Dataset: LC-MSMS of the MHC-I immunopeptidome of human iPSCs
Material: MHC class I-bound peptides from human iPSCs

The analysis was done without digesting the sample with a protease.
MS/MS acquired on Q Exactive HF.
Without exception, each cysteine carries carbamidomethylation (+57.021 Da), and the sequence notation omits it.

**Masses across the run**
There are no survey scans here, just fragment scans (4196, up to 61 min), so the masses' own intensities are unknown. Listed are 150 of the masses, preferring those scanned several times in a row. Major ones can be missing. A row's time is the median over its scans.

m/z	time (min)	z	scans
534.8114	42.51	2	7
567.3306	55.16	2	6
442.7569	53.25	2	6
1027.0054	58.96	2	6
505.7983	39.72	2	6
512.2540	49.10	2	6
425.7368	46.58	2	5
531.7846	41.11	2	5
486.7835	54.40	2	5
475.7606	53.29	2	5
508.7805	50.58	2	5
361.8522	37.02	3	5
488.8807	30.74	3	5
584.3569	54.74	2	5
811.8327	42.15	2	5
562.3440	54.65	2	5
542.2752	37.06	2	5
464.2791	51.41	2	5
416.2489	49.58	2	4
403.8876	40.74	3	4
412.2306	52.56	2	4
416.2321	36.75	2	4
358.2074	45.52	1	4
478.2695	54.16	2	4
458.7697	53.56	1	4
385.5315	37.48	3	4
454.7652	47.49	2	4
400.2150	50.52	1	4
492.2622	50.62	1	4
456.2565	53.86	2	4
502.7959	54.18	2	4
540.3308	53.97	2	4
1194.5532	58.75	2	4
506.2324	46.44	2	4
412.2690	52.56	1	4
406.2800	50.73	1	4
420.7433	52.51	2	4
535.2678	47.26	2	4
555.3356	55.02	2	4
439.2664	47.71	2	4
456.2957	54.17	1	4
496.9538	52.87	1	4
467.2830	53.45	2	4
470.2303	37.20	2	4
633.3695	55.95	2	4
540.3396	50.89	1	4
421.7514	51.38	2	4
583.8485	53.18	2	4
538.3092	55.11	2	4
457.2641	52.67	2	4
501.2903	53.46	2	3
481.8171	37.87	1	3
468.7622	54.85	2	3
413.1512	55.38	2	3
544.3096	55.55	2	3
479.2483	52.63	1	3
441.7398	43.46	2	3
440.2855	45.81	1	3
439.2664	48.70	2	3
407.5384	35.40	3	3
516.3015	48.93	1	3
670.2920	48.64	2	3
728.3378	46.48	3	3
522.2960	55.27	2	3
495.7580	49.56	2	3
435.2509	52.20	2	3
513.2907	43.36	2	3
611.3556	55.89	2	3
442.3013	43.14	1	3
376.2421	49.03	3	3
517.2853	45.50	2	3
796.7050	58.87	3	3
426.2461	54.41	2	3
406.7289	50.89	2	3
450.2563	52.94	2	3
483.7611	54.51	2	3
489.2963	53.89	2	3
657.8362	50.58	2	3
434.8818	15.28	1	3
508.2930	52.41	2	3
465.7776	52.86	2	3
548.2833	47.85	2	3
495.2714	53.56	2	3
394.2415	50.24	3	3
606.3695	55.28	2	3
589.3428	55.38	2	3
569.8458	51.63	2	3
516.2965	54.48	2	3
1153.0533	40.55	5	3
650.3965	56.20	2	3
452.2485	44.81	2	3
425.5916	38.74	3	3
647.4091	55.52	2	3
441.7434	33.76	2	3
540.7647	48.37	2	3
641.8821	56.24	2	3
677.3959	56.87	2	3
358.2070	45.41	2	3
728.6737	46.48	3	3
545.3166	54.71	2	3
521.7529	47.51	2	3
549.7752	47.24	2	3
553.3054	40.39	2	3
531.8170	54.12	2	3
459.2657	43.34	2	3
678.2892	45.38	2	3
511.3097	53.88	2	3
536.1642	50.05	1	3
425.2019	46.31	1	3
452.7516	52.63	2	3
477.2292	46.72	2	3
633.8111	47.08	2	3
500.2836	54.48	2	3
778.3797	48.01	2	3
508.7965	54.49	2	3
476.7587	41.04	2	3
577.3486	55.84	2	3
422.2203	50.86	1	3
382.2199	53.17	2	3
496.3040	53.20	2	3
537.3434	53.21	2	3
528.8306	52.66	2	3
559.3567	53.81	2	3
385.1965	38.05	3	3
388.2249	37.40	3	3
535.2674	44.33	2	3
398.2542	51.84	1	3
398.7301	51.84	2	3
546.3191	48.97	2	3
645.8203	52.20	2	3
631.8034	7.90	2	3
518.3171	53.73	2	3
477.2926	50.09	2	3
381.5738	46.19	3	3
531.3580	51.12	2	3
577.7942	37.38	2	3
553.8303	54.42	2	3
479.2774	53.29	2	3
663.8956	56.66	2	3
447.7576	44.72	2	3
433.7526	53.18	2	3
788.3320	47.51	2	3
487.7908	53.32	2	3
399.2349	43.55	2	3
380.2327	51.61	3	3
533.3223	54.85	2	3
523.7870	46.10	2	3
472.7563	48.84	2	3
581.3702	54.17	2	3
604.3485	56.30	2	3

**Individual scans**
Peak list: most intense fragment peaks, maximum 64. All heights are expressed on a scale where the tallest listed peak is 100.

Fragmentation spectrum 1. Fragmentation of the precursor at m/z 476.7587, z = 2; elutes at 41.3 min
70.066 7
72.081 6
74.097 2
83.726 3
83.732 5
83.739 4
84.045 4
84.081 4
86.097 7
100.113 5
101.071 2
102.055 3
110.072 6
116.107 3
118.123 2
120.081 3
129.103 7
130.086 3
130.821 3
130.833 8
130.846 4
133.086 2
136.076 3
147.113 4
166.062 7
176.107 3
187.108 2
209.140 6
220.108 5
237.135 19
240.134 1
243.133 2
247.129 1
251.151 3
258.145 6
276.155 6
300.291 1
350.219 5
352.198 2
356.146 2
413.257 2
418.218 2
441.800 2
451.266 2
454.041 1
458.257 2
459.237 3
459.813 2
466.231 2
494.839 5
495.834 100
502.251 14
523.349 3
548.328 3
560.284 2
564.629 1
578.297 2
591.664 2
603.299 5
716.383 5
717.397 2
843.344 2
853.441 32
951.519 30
Annotation: y1 +K (147.113), y2 +E (276.155), y4 +PE (502.251), y5 +T (603.299), y6 +L (716.383), y7 +H (853.441), b2 +VH (237.135), b3 +L (350.219), b4 +T (451.266), y1-H2O (129.103), y1-NH3 (130.086), y2-H2O (258.145), y7-H2O²⁺ (418.218), a2 (209.140), int HLT (352.198), int PEE (356.146), immonium P (70.066), immonium V (72.081), immonium E-H2O (84.045), immonium K-NH3 (84.081), immonium L/I (86.097), immonium E (102.055), immonium H (110.072)
Putative IDs:
1. VHLTPEEK (very strong)
Protein: Hemoglobin subunit beta (HBB, P68871) (or a close relative)

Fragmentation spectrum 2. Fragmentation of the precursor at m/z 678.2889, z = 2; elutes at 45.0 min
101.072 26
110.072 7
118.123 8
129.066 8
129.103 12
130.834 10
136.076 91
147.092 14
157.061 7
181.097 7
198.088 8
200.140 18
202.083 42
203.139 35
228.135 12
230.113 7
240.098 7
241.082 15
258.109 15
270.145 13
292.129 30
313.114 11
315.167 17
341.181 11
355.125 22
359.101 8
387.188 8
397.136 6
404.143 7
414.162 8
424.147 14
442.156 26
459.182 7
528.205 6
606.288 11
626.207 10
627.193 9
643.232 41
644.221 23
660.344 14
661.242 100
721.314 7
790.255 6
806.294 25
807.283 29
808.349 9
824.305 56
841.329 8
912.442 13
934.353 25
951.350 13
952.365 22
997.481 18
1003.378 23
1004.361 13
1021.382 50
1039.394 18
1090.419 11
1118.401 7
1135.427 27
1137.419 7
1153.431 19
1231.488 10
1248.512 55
Annotation: y2 +LA (203.139), b2 +QE (258.109), b4 +NS (459.182), b6 +SD (661.242), b7 +Y (824.305), b8 +Q (952.365), b9 +S (1039.394), b10 +N (1153.431), y4-NH3 (387.188), b2-H2O (240.098), b2-NH3 (241.082), b3-NH3 (355.125), b4-NH3 (442.156), b5-H2O (528.205), b6-H2O (643.232), b6-NH3 (644.221), b7-H2O (806.294), b7-NH3 (807.283), b8-H2O (934.353), b9-H2O (1021.382), b10-H2O (1135.427), b11-H2O (1248.512), a1 (101.072), a2 (230.113), int NL-CO (200.140), int NS (202.083), int NL (228.135), int YQ (292.129), int SNL (315.167), int NSSD (404.143), immonium Y (136.076)
Putative IDs:
1. QENSSDYQSNLA (very strong)
Protein: Heterogeneous nuclear ribonucleoprotein H2 (HNRNPH2, P55795)

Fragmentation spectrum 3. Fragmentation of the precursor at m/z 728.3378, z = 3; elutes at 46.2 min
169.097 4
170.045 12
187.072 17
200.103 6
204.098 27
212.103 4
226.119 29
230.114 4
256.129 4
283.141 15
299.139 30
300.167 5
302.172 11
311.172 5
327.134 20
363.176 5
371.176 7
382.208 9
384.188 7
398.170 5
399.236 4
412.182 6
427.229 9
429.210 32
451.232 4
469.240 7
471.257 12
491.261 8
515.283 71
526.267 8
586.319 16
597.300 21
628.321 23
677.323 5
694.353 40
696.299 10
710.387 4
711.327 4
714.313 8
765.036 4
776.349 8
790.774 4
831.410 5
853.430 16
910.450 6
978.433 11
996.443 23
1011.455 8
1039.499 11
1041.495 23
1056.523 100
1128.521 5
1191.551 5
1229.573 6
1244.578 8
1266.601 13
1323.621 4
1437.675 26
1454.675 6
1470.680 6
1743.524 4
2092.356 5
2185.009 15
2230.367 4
Annotation: y2 +GQ (204.098), y4 +PQ (429.210), y6 +PA (597.300), y7 +P (694.353), y8 +H (831.410), y10 +PQ (1056.523), y12 +GM (1244.578), b2 +YY (327.134), b3 +A (398.170), b6 +QTS (714.313), b9 +PQG (996.443), y2-NH3 (187.072), y4-NH3 (412.182), y7-NH3 (677.323), y10-NH3 (1039.499), b6-H2O (696.299), b9-H2O (978.433), a2 (299.139), int PA (169.097), int AQ (200.103), int QT-H2O (212.103), int PQ (226.119), int QT (230.114), int PQG (283.141), int PQH (363.176), int PAPQG (451.232), int PPAPQ (491.261), int PQHPPA (628.321)
Putative IDs:
1. YYAQTSPQGMPQHPPAPQGQ (very strong)
Protein: Far upstream element-binding protein 1 (FUBP1, Q96AE4)

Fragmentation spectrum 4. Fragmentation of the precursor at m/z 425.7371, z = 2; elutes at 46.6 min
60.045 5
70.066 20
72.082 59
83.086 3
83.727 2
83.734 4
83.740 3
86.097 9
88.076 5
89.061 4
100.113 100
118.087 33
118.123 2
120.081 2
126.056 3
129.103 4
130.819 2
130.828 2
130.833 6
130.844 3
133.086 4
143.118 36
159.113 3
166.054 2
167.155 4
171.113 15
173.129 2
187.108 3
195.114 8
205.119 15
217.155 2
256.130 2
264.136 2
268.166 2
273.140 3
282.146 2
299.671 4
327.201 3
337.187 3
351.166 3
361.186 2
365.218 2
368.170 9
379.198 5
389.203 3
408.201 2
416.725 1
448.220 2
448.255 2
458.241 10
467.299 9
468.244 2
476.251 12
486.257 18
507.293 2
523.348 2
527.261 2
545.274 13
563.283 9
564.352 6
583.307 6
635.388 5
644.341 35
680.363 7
Annotation: y1 +V (118.087), y2 +S (205.119), y4 +PS (389.203), y5 +P (486.257), y6 +P (583.307), y7 +P (680.363), b2 +AV (171.113), b3 +P (268.166), b4 +P (365.218), y2-H2O (187.108), y5-H2O (468.244), a2 (143.118), int PPS-H2O (264.136), int PPS (282.146), int PPPS (379.198), int PPPPS (476.251), int PPPPSS (563.283), immonium S (60.045), immonium P (70.066), immonium V (72.082)
Putative IDs:
1. AVPPPPSSV (very strong)
Protein: Insulin-like growth factor 2 mRNA-binding protein 1 (IGF2BP1, Q9NZI8)

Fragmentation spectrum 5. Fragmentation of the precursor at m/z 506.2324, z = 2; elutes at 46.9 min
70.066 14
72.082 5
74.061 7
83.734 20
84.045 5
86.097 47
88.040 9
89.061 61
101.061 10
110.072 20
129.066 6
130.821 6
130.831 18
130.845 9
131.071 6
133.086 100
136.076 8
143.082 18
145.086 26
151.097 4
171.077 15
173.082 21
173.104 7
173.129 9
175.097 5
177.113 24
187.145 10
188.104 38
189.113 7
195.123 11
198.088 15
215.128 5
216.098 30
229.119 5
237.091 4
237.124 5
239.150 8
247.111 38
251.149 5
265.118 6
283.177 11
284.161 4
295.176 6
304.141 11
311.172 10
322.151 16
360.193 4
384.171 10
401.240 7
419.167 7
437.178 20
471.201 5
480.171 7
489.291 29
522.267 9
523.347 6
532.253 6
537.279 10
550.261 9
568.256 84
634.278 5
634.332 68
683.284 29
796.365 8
Annotation: y2 +PM (247.111), y3 +H (384.171), y4 +S (471.201), y5 +P (568.256), y6 +D (683.284), y7 +I (796.365), b2 +NT (216.098), b2-H2O (198.088), b3-H2O (311.172), a2 (188.104), int PSH-H2O (304.141), int PSH (322.151), int DPSH (437.178), immonium P (70.066), immonium T (74.061), immonium L/I (86.097), immonium D (88.040), immonium H (110.072)
Putative IDs:
1. NTIDPSHPM (very strong)
Protein: Alanine--tRNA ligase, cytoplasmic (AARS1, P49588)

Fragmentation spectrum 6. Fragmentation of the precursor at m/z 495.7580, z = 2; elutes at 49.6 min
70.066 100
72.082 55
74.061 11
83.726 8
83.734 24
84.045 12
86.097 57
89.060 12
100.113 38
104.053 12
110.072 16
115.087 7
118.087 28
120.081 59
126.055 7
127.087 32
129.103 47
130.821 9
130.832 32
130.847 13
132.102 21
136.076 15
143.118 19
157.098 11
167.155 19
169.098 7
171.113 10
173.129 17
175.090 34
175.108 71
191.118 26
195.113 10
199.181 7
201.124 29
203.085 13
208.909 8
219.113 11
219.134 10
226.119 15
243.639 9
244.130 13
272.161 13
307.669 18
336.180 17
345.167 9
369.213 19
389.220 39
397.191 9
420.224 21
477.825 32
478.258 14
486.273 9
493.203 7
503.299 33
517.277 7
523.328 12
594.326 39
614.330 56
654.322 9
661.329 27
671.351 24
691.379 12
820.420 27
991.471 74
Annotation: y1 +V (118.087), y2 +G (175.108), y6 (594.326), y7 +P (691.379), b2 +AM (203.085), b4 +PP (397.191), y2-H2O (157.098), a2 (175.090), int PPPP (389.220), int PPPQ (420.224), int PPPPP (486.273), int PPPPQ (517.277), int PPPPPQ (614.330), immonium P (70.066), immonium V (72.082), immonium Q-NH3 (84.045), immonium M (104.053)
Putative IDs:
1. AMPPPPPQGV (very strong)
Protein: Double-strand-break repair protein rad21 homolog (RAD21, O60216)

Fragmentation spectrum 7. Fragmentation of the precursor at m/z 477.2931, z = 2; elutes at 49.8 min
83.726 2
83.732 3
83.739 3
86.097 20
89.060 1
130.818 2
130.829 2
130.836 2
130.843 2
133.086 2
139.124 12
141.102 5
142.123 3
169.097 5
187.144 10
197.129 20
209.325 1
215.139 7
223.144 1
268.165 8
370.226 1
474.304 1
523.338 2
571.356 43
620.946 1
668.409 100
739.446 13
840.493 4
Annotation: y4 (474.304), y5 +P (571.356), y6 +P (668.409), y7 +A (739.446), y7²⁺ (370.226), y8 +T (840.493), b2 +IT (215.139), b2-H2O (197.129), b3-H2O (268.165), a2 (187.144), int AP-CO (141.102), int AP (169.097), immonium L/I (86.097)
Putative IDs:
1. ITAPPSRVL (very strong)
Protein: Stearoyl-CoA desaturase (SCD, O00767)

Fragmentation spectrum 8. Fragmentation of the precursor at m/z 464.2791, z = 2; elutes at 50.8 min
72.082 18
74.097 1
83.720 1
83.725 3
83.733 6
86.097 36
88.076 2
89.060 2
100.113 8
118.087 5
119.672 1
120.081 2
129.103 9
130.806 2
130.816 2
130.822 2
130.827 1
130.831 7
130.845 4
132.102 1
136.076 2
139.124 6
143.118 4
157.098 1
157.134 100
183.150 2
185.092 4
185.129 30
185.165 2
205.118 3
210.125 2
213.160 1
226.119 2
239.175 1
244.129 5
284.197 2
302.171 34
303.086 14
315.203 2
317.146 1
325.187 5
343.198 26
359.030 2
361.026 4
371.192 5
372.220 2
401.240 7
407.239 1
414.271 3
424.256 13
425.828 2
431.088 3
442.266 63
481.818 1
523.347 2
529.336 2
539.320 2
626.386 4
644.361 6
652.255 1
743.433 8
Annotation: y1 +V (118.087), y2 +S (205.118), y3 +P (302.171), y4 +V (401.240), y5 +K (529.336), y6 +D (644.361), y7 +V (743.433), y7²⁺ (372.220), b2 +AI (185.129), b3 +V (284.197), b6 +DKV (626.386), a2 (157.134), int PS-CO (157.098), int PS (185.092), int IV-CO (185.165), int IV (213.160), int DK (244.129), int VDK (343.198), int VDKV (442.266), immonium V (72.082), immonium L/I (86.097)
Putative IDs:
1. AIVDKVPSV (very strong)
Protein: Coatomer subunit gamma-1 (COPG1, Q9Y678)

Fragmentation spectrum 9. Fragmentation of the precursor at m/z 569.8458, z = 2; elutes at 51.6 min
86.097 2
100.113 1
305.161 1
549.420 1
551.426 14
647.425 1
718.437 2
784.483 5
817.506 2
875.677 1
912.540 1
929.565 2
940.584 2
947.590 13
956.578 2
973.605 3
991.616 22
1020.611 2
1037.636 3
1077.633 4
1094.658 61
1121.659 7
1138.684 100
Annotation: y5 (647.425), y6 +H (784.483), y7 +R (940.584), y8 +P (1037.636), b6 (718.437), b7 +V (817.506), b8 +R (973.605), y2-NH3 (305.161), y8-NH3 (1020.611), b8-NH3 (956.578), precursor (1138.684), immonium L/I (86.097)
Putative IDs:
1. TPRHIIVRF (strong)
Protein: LINE-1 retrotransposable element ORF1 protein (L1RE1, Q9UN81)

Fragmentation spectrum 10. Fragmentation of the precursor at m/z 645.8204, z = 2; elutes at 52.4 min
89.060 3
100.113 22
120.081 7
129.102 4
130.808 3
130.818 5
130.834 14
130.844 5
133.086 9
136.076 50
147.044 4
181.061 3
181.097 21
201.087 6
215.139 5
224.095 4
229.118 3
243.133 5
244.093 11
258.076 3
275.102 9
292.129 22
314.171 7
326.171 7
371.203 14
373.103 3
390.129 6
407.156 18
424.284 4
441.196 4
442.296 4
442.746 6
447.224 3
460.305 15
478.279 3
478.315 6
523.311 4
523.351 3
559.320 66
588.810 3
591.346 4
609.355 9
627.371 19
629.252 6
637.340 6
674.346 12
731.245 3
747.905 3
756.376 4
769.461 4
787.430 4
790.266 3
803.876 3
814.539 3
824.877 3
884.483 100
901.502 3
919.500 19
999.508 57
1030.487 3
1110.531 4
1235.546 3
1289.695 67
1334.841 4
Annotation: y5 (559.320), y6 +D (674.346), y7 +L (787.430), y8 +P (884.483), y8²⁺ (442.746), y9 +D (999.508), b2 +YQ (292.129), b3 +D (407.156), b2-NH3 (275.102), b3-NH3 (390.129), int LD (229.118), int QD (244.093), int DPL (326.171), int DPLD (441.196), immonium Y (136.076)
Putative IDs:
1. YQDPLDPTRSV (very strong)
Protein: InaD-like protein (PATJ, Q8NI35)

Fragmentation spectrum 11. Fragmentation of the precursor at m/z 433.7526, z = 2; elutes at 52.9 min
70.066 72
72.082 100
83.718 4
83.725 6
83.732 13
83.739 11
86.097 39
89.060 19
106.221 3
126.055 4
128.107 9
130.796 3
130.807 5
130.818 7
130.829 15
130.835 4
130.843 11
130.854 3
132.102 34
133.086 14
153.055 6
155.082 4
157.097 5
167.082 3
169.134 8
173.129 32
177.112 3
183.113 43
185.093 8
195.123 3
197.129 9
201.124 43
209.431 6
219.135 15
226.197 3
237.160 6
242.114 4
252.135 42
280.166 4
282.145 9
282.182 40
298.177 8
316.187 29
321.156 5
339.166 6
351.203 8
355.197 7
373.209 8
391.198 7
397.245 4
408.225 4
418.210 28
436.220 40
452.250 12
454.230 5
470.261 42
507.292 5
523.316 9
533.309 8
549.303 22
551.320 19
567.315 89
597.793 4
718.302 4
Annotation: y1 +L (132.102), y2 +S (219.135), y3 +P (316.187), y4 +G (373.209), y5 +P (470.261), y6 +P (567.315), b2 +VT (201.124), b4 +VP (397.245), b6 +PG (551.320), y3-H2O (298.177), y4-H2O (355.197), y5-H2O (452.250), y6-H2O (549.303), b2-H2O (183.113), b3-H2O (282.182), b6-H2O (533.309), a2 (173.129), int PG (155.082), int PS-CO (157.097), int PS-H2O (167.082), int VP-CO (169.134), int PS (185.093), int VP (197.129), int GPS (242.114), int PPG (252.135), int PGPS (339.166), int VPPG (351.203), int PPGPS (436.220), immonium P (70.066), immonium V (72.082), immonium L/I (86.097)
Putative IDs:
1. VTVPPGPSL (very strong)
Protein: Putative PIP5K1A and PSMD4-like protein (PIPSL, A2A3N6) (or a close relative)

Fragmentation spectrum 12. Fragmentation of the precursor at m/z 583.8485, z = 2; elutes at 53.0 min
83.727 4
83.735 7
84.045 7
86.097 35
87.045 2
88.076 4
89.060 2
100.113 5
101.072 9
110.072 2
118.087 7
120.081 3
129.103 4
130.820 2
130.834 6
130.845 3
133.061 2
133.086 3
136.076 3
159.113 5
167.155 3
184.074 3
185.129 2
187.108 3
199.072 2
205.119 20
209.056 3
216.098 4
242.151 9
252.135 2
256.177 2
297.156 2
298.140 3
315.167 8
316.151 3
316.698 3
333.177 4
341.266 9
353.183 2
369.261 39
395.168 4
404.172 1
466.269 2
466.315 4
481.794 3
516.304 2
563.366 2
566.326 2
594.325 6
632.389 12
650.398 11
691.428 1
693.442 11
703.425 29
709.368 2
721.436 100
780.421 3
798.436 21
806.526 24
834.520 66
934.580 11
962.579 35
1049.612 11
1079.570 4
Annotation: y1 +V (118.087), y2 +S (205.119), y3 +Q (333.177), y8 (798.436), b2 +RV (256.177), b3 +L (369.261), b4 +P (466.315), b5 +P (563.366), b6 +S (650.398), b7 +A (721.436), b8 +L (834.520), b9 +Q (962.579), b9²⁺ (481.794), b10 +S (1049.612), y2-H2O (187.108), y3-H2O (315.167), y3-NH3 (316.151), y8-H2O (780.421), b6-H2O (632.389), b6-H2O²⁺ (316.698), b7-H2O (703.425), b10-H2O²⁺ (516.304), a3 (341.266), a7 (693.442), a8 (806.526), a9 (934.580), int AL (185.129), int QS (216.098), int LQ (242.151), int PPSA (353.183), int PPSAL (466.269), int PPSALQ (594.325), immonium Q-NH3 (84.045), immonium L/I (86.097), immonium Q (101.072)
Putative IDs:
1. RVLPPSALQSV (very strong)
Protein: Aurora kinase B (AURKB, Q96GD4)

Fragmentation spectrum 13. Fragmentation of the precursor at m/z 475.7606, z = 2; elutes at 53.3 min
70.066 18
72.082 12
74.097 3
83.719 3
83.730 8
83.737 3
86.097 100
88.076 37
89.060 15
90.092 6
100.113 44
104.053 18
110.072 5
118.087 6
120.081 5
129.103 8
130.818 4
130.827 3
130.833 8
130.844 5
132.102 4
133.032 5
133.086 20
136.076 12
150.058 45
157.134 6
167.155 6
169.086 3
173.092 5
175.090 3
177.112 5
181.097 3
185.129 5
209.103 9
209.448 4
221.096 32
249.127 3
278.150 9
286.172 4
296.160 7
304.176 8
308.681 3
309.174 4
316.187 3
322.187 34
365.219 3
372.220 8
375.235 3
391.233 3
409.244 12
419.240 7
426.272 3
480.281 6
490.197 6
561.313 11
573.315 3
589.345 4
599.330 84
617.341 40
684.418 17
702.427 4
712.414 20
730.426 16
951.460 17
Annotation: y1 +M (150.058), y2 +A (221.096), b2 +HA (209.103), b3 +I (322.187), b4 +P (419.240), b6 +PT (617.341), b6²⁺ (309.174), b7 +L (730.426), b3-H2O (304.176), b6-H2O (599.330), b7-H2O (712.414), a6 (589.345), a7 (702.427), int AI-CO (157.134), int AI (185.129), int PPT-H2O (278.150), int PPT (296.160), int IPPT (409.244), int PPTLA (480.281), immonium P (70.066), immonium L/I (86.097), immonium M (104.053), immonium H (110.072)
Putative IDs:
1. HAIPPTLAM (very strong)
Protein: CCR4-NOT transcription complex subunit 1 (CNOT1, A5YKK6)

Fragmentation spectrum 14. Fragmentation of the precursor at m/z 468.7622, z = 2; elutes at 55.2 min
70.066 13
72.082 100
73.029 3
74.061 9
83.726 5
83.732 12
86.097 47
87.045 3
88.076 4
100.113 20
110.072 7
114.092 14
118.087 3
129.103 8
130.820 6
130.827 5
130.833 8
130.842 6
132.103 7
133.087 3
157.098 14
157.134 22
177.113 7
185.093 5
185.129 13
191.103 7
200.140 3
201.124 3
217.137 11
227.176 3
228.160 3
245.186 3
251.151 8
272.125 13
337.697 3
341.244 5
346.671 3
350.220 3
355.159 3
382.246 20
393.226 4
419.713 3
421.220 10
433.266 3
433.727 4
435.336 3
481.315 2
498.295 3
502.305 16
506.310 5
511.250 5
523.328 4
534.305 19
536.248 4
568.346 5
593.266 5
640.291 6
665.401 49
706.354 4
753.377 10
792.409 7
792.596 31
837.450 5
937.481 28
Annotation: y1 +L (132.103), y2 +L (245.186), y3 +H (382.246), y4 +V (481.315), y5 +S (568.346), y6 +P (665.401), y8 +GD (837.450), b2 +VG (157.098), b3 +D (272.125), b7²⁺ (346.671), y1-H2O (114.092), y2-H2O (227.176), a2 (129.103), int PS (185.093), int HL (251.151), int VHL (350.220), int PSVH (421.220), int PSVHL (534.305), immonium P (70.066), immonium V (72.082), immonium L/I (86.097), immonium H (110.072)
Putative IDs:
1. VGDPSVHLL (very strong)
Protein: F-box/LRR-repeat protein 19 (FBXL19, Q6PCT2)

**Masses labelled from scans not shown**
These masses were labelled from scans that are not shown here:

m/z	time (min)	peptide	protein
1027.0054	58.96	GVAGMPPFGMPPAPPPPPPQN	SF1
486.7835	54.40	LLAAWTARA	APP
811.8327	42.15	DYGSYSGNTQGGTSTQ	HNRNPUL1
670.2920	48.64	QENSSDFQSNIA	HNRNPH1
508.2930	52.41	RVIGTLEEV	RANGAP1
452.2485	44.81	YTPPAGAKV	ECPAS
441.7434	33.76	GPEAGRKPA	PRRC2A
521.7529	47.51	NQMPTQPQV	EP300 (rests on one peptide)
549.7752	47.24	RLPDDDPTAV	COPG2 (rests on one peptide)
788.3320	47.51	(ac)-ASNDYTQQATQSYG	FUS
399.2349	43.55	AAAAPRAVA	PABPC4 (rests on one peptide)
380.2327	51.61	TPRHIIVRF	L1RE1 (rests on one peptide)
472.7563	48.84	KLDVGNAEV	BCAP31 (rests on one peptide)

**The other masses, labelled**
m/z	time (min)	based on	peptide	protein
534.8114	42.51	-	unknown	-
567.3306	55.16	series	probably an ethoxylated polymer, in a series 44.026 Da apart in neutral mass	-
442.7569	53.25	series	probably an ethoxylated polymer, in a series 44.026 Da apart in neutral mass	-
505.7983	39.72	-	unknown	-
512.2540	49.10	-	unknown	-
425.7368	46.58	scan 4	AVPPPPSSV	IGF2BP1
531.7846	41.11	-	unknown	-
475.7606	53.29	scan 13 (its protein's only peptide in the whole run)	HAIPPTLAM	CNOT1 (rests on one peptide)
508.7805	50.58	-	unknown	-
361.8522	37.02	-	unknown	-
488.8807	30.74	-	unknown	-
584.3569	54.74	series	probably an ethoxylated polymer, in a series 44.026 Da apart in neutral mass	-
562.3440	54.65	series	probably an ethoxylated polymer, in a series 44.026 Da apart in neutral mass	-
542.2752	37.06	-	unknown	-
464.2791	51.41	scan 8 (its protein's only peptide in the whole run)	AIVDKVPSV	COPG1 (rests on one peptide)
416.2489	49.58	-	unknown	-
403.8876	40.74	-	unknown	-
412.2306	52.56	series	probably an ethoxylated polymer, in a series 44.026 Da apart in neutral mass	-
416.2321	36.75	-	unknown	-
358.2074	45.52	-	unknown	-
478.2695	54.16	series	probably an ethoxylated polymer, in a series 44.026 Da apart in neutral mass	-
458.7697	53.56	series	probably an ethoxylated polymer, in a series 44.026 Da apart in neutral mass	-
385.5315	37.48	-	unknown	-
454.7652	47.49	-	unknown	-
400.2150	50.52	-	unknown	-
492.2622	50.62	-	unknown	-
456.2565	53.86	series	probably an ethoxylated polymer, in a series 44.026 Da apart in neutral mass	-
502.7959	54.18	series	probably an ethoxylated polymer, in a series 44.026 Da apart in neutral mass	-
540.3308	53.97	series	probably an ethoxylated polymer, in a series 44.026 Da apart in neutral mass	-
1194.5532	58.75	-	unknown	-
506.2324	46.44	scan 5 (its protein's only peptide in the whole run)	NTIDPSHPM	AARS1 (rests on one peptide)
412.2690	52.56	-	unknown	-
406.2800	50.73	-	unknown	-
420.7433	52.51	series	probably an ethoxylated polymer, in a series 44.026 Da apart in neutral mass	-
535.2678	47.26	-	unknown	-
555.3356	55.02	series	probably an ethoxylated polymer, in a series 44.026 Da apart in neutral mass	-
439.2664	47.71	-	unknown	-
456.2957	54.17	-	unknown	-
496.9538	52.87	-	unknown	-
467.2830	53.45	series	probably an ethoxylated polymer, in a series 44.026 Da apart in neutral mass	-
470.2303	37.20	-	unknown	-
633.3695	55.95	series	probably an ethoxylated polymer, in a series 44.026 Da apart in neutral mass	-
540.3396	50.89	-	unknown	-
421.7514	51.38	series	probably an ethoxylated polymer, in a series 44.026 Da apart in neutral mass	-
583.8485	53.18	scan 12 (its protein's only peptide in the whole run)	RVLPPSALQSV	AURKB (rests on one peptide)
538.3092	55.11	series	probably an ethoxylated polymer, in a series 44.026 Da apart in neutral mass	-
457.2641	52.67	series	probably an ethoxylated polymer, in a series 44.026 Da apart in neutral mass	-
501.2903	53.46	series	probably an ethoxylated polymer, in a series 44.026 Da apart in neutral mass	-
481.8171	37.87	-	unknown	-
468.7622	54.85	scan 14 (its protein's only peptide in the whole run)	VGDPSVHLL	FBXL19 (rests on one peptide)
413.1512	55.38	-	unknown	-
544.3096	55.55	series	probably an ethoxylated polymer, in a series 44.026 Da apart in neutral mass	-
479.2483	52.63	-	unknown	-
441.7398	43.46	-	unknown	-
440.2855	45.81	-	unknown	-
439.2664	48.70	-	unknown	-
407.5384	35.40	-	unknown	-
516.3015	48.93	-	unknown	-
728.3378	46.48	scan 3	YYAQTSPQGMPQHPPAPQGQ	FUBP1
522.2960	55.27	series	probably an ethoxylated polymer, in a series 44.026 Da apart in neutral mass	-
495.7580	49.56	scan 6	AMPPPPPQGV	RAD21
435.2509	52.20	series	probably an ethoxylated polymer, in a series 44.026 Da apart in neutral mass	-
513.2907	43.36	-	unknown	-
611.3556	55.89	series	probably an ethoxylated polymer, in a series 44.026 Da apart in neutral mass	-
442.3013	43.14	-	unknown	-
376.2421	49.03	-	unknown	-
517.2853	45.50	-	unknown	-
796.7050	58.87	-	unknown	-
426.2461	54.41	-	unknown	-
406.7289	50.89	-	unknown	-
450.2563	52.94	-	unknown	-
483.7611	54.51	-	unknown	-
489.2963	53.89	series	probably an ethoxylated polymer, in a series 44.026 Da apart in neutral mass	-
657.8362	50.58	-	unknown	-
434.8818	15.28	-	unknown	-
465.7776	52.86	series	probably an ethoxylated polymer, in a series 44.026 Da apart in neutral mass	-
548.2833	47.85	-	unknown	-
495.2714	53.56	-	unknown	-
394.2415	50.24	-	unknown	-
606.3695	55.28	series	probably an ethoxylated polymer, in a series 44.026 Da apart in neutral mass	-
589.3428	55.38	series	probably an ethoxylated polymer, in a series 44.026 Da apart in neutral mass	-
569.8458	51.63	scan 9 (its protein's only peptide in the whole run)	TPRHIIVRF	L1RE1 (rests on one peptide)
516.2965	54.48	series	probably an ethoxylated polymer, in a series 44.026 Da apart in neutral mass	-
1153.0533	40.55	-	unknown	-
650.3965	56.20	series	probably an ethoxylated polymer, in a series 44.026 Da apart in neutral mass	-
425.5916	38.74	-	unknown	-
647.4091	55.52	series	probably an ethoxylated polymer, in a series 44.026 Da apart in neutral mass	-
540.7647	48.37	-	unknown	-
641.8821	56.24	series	probably an ethoxylated polymer, in a series 44.026 Da apart in neutral mass	-
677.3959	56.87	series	probably an ethoxylated polymer, in a series 44.026 Da apart in neutral mass	-
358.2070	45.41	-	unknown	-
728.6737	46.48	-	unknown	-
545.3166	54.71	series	probably an ethoxylated polymer, in a series 44.026 Da apart in neutral mass	-
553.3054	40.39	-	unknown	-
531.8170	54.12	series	probably an ethoxylated polymer, in a series 44.026 Da apart in neutral mass	-
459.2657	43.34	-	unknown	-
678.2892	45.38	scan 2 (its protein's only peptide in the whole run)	QENSSDYQSNLA	HNRNPH2 (rests on one peptide)
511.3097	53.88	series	probably an ethoxylated polymer, in a series 44.026 Da apart in neutral mass	-
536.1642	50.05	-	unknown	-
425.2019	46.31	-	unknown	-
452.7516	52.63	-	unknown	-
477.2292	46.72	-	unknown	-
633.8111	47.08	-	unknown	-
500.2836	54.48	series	probably an ethoxylated polymer, in a series 44.026 Da apart in neutral mass	-
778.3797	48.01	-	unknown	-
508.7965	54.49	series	probably an ethoxylated polymer, in a series 44.026 Da apart in neutral mass	-
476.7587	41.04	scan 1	VHLTPEEK	HBB (or a close relative)
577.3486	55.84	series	probably an ethoxylated polymer, in a series 44.026 Da apart in neutral mass	-
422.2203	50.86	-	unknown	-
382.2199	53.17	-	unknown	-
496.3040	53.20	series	probably an ethoxylated polymer, in a series 44.026 Da apart in neutral mass	-
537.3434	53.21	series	probably an ethoxylated polymer, in a series 44.026 Da apart in neutral mass	-
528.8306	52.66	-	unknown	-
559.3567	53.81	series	probably an ethoxylated polymer, in a series 44.026 Da apart in neutral mass	-
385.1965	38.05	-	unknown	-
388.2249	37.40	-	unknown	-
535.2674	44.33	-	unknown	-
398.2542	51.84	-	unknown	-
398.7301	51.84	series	probably an ethoxylated polymer, in a series 44.026 Da apart in neutral mass	-
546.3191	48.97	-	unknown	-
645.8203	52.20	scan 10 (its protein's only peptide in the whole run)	YQDPLDPTRSV	PATJ (rests on one peptide)
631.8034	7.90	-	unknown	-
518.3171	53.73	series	probably an ethoxylated polymer, in a series 44.026 Da apart in neutral mass	-
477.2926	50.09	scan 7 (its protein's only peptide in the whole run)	ITAPPSRVL	SCD (rests on one peptide)
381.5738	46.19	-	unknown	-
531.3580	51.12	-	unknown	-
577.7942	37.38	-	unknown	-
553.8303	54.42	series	probably an ethoxylated polymer, in a series 44.026 Da apart in neutral mass	-
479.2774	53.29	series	probably an ethoxylated polymer, in a series 44.026 Da apart in neutral mass	-
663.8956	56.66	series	probably an ethoxylated polymer, in a series 44.026 Da apart in neutral mass	-
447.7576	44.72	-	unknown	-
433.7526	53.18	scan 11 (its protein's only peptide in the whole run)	VTVPPGPSL	PIPSL (or a close relative) (rests on one peptide)
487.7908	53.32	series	probably an ethoxylated polymer, in a series 44.026 Da apart in neutral mass	-
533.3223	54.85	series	probably an ethoxylated polymer, in a series 44.026 Da apart in neutral mass	-
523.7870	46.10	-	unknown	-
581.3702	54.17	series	probably an ethoxylated polymer, in a series 44.026 Da apart in neutral mass	-
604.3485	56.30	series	probably an ethoxylated polymer, in a series 44.026 Da apart in neutral mass	-

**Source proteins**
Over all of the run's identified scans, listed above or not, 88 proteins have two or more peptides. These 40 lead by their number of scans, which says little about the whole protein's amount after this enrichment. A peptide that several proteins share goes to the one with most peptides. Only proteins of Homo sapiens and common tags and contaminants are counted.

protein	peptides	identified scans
Splicing factor 1 (SF1, Q15637)	3	19
Hemoglobin subunit beta (HBB, P68871)	9	16
Keratin, type I cytoskeletal 9 (KRT9, P35527), a common contaminant	12	12
Serine protease 1 (PRSS1, P00760, Bos taurus), a common contaminant	12	12
Keratin, type II cytoskeletal 1 (KRT1, P04264), a common contaminant	11	11
Hemoglobin subunit alpha (HBA1, P69905)	3	11
Mucin-16 (MUC16, Q8WXI7)	3	10
Keratin, type I cytoskeletal 10 (KRT10, P13645), a common contaminant	9	9
RNA-binding protein FUS (FUS, P35637)	6	8
Immunoglobulin G-binding protein A (spa, P38507, Staphylococcus aureus), a common contaminant	7	7
HLA class I histocompatibility antigen, B alpha chain (HLA-B, P01889)	6	7
Small ribosomal subunit protein eS17 (RPS17, P08708)	3	6
Heterogeneous nuclear ribonucleoprotein U-like protein 1 (HNRNPUL1, Q9BUJ2)	3	6
WD repeat-containing protein 46 (WDR46, O15213)	2	6
Eukaryotic translation initiation factor 3 subunit H (EIF3H, O15372)	4	5
Eukaryotic translation initiation factor 3 subunit C-like protein (EIF3CL, B5ME19) (or a close relative)	2	5
Protein PRRC2A (PRRC2A, P48634)	2	5
Insulin-like growth factor 2 mRNA-binding protein 1 (IGF2BP1, Q9NZI8)	2	5
Double-strand-break repair protein rad21 homolog (RAD21, O60216)	2	5
Heterogeneous nuclear ribonucleoprotein A1 (HNRNPA1, P09651) (or a close relative)	4	4
Dermcidin (DCD, P81605), a common contaminant	4	4
Nuclear pore complex protein Nup160 (NUP160, Q12769)	4	4
Filaggrin (FLG, P20930), a common contaminant	4	4
Enolase 1 (ENO1, P00924, Saccharomyces cerevisiae), a common contaminant	4	4
Ran GTPase-activating protein 1 (RANGAP1, P46060)	3	4
Heterogeneous nuclear ribonucleoprotein H (HNRNPH1, P31943)	3	4
Keratin, type I cytoskeletal 18 (KRT18, P05783)	3	4
Serotransferrin (TF, P02787)	3	4
Amyloid-beta precursor protein (APP, P05067)	3	4
Tubulin alpha-1A chain (TUBA1A, Q71U36) (or a close relative)	3	4
Eukaryotic translation initiation factor 3 subunit E (EIF3E, P60228)	3	4
Gamma-interferon-inducible lysosomal thiol reductase (IFI30, P13284)	3	4
Albumin (ALB, P02769, Bos taurus), a common contaminant	3	4
Far upstream element-binding protein 1 (FUBP1, Q96AE4)	2	4
Actin, cytoplasmic 2 (ACTG1, P63261) (or a close relative)	3	3
KH domain-containing, RNA-binding, signal transduction-associated protein 1 (KHDRBS1, Q07666)	3	3
Lon protease homolog 2, peroxisomal (LONP2, Q86WA8)	3	3
Ribosomal L1 domain-containing protein 1 (RSL1D1, O76021)	3	3
Heterogeneous nuclear ribonucleoprotein U (HNRNPU, Q00839)	2	3
Heat shock protein HSP 90-alpha (HSP90AA1, P07900)	2	3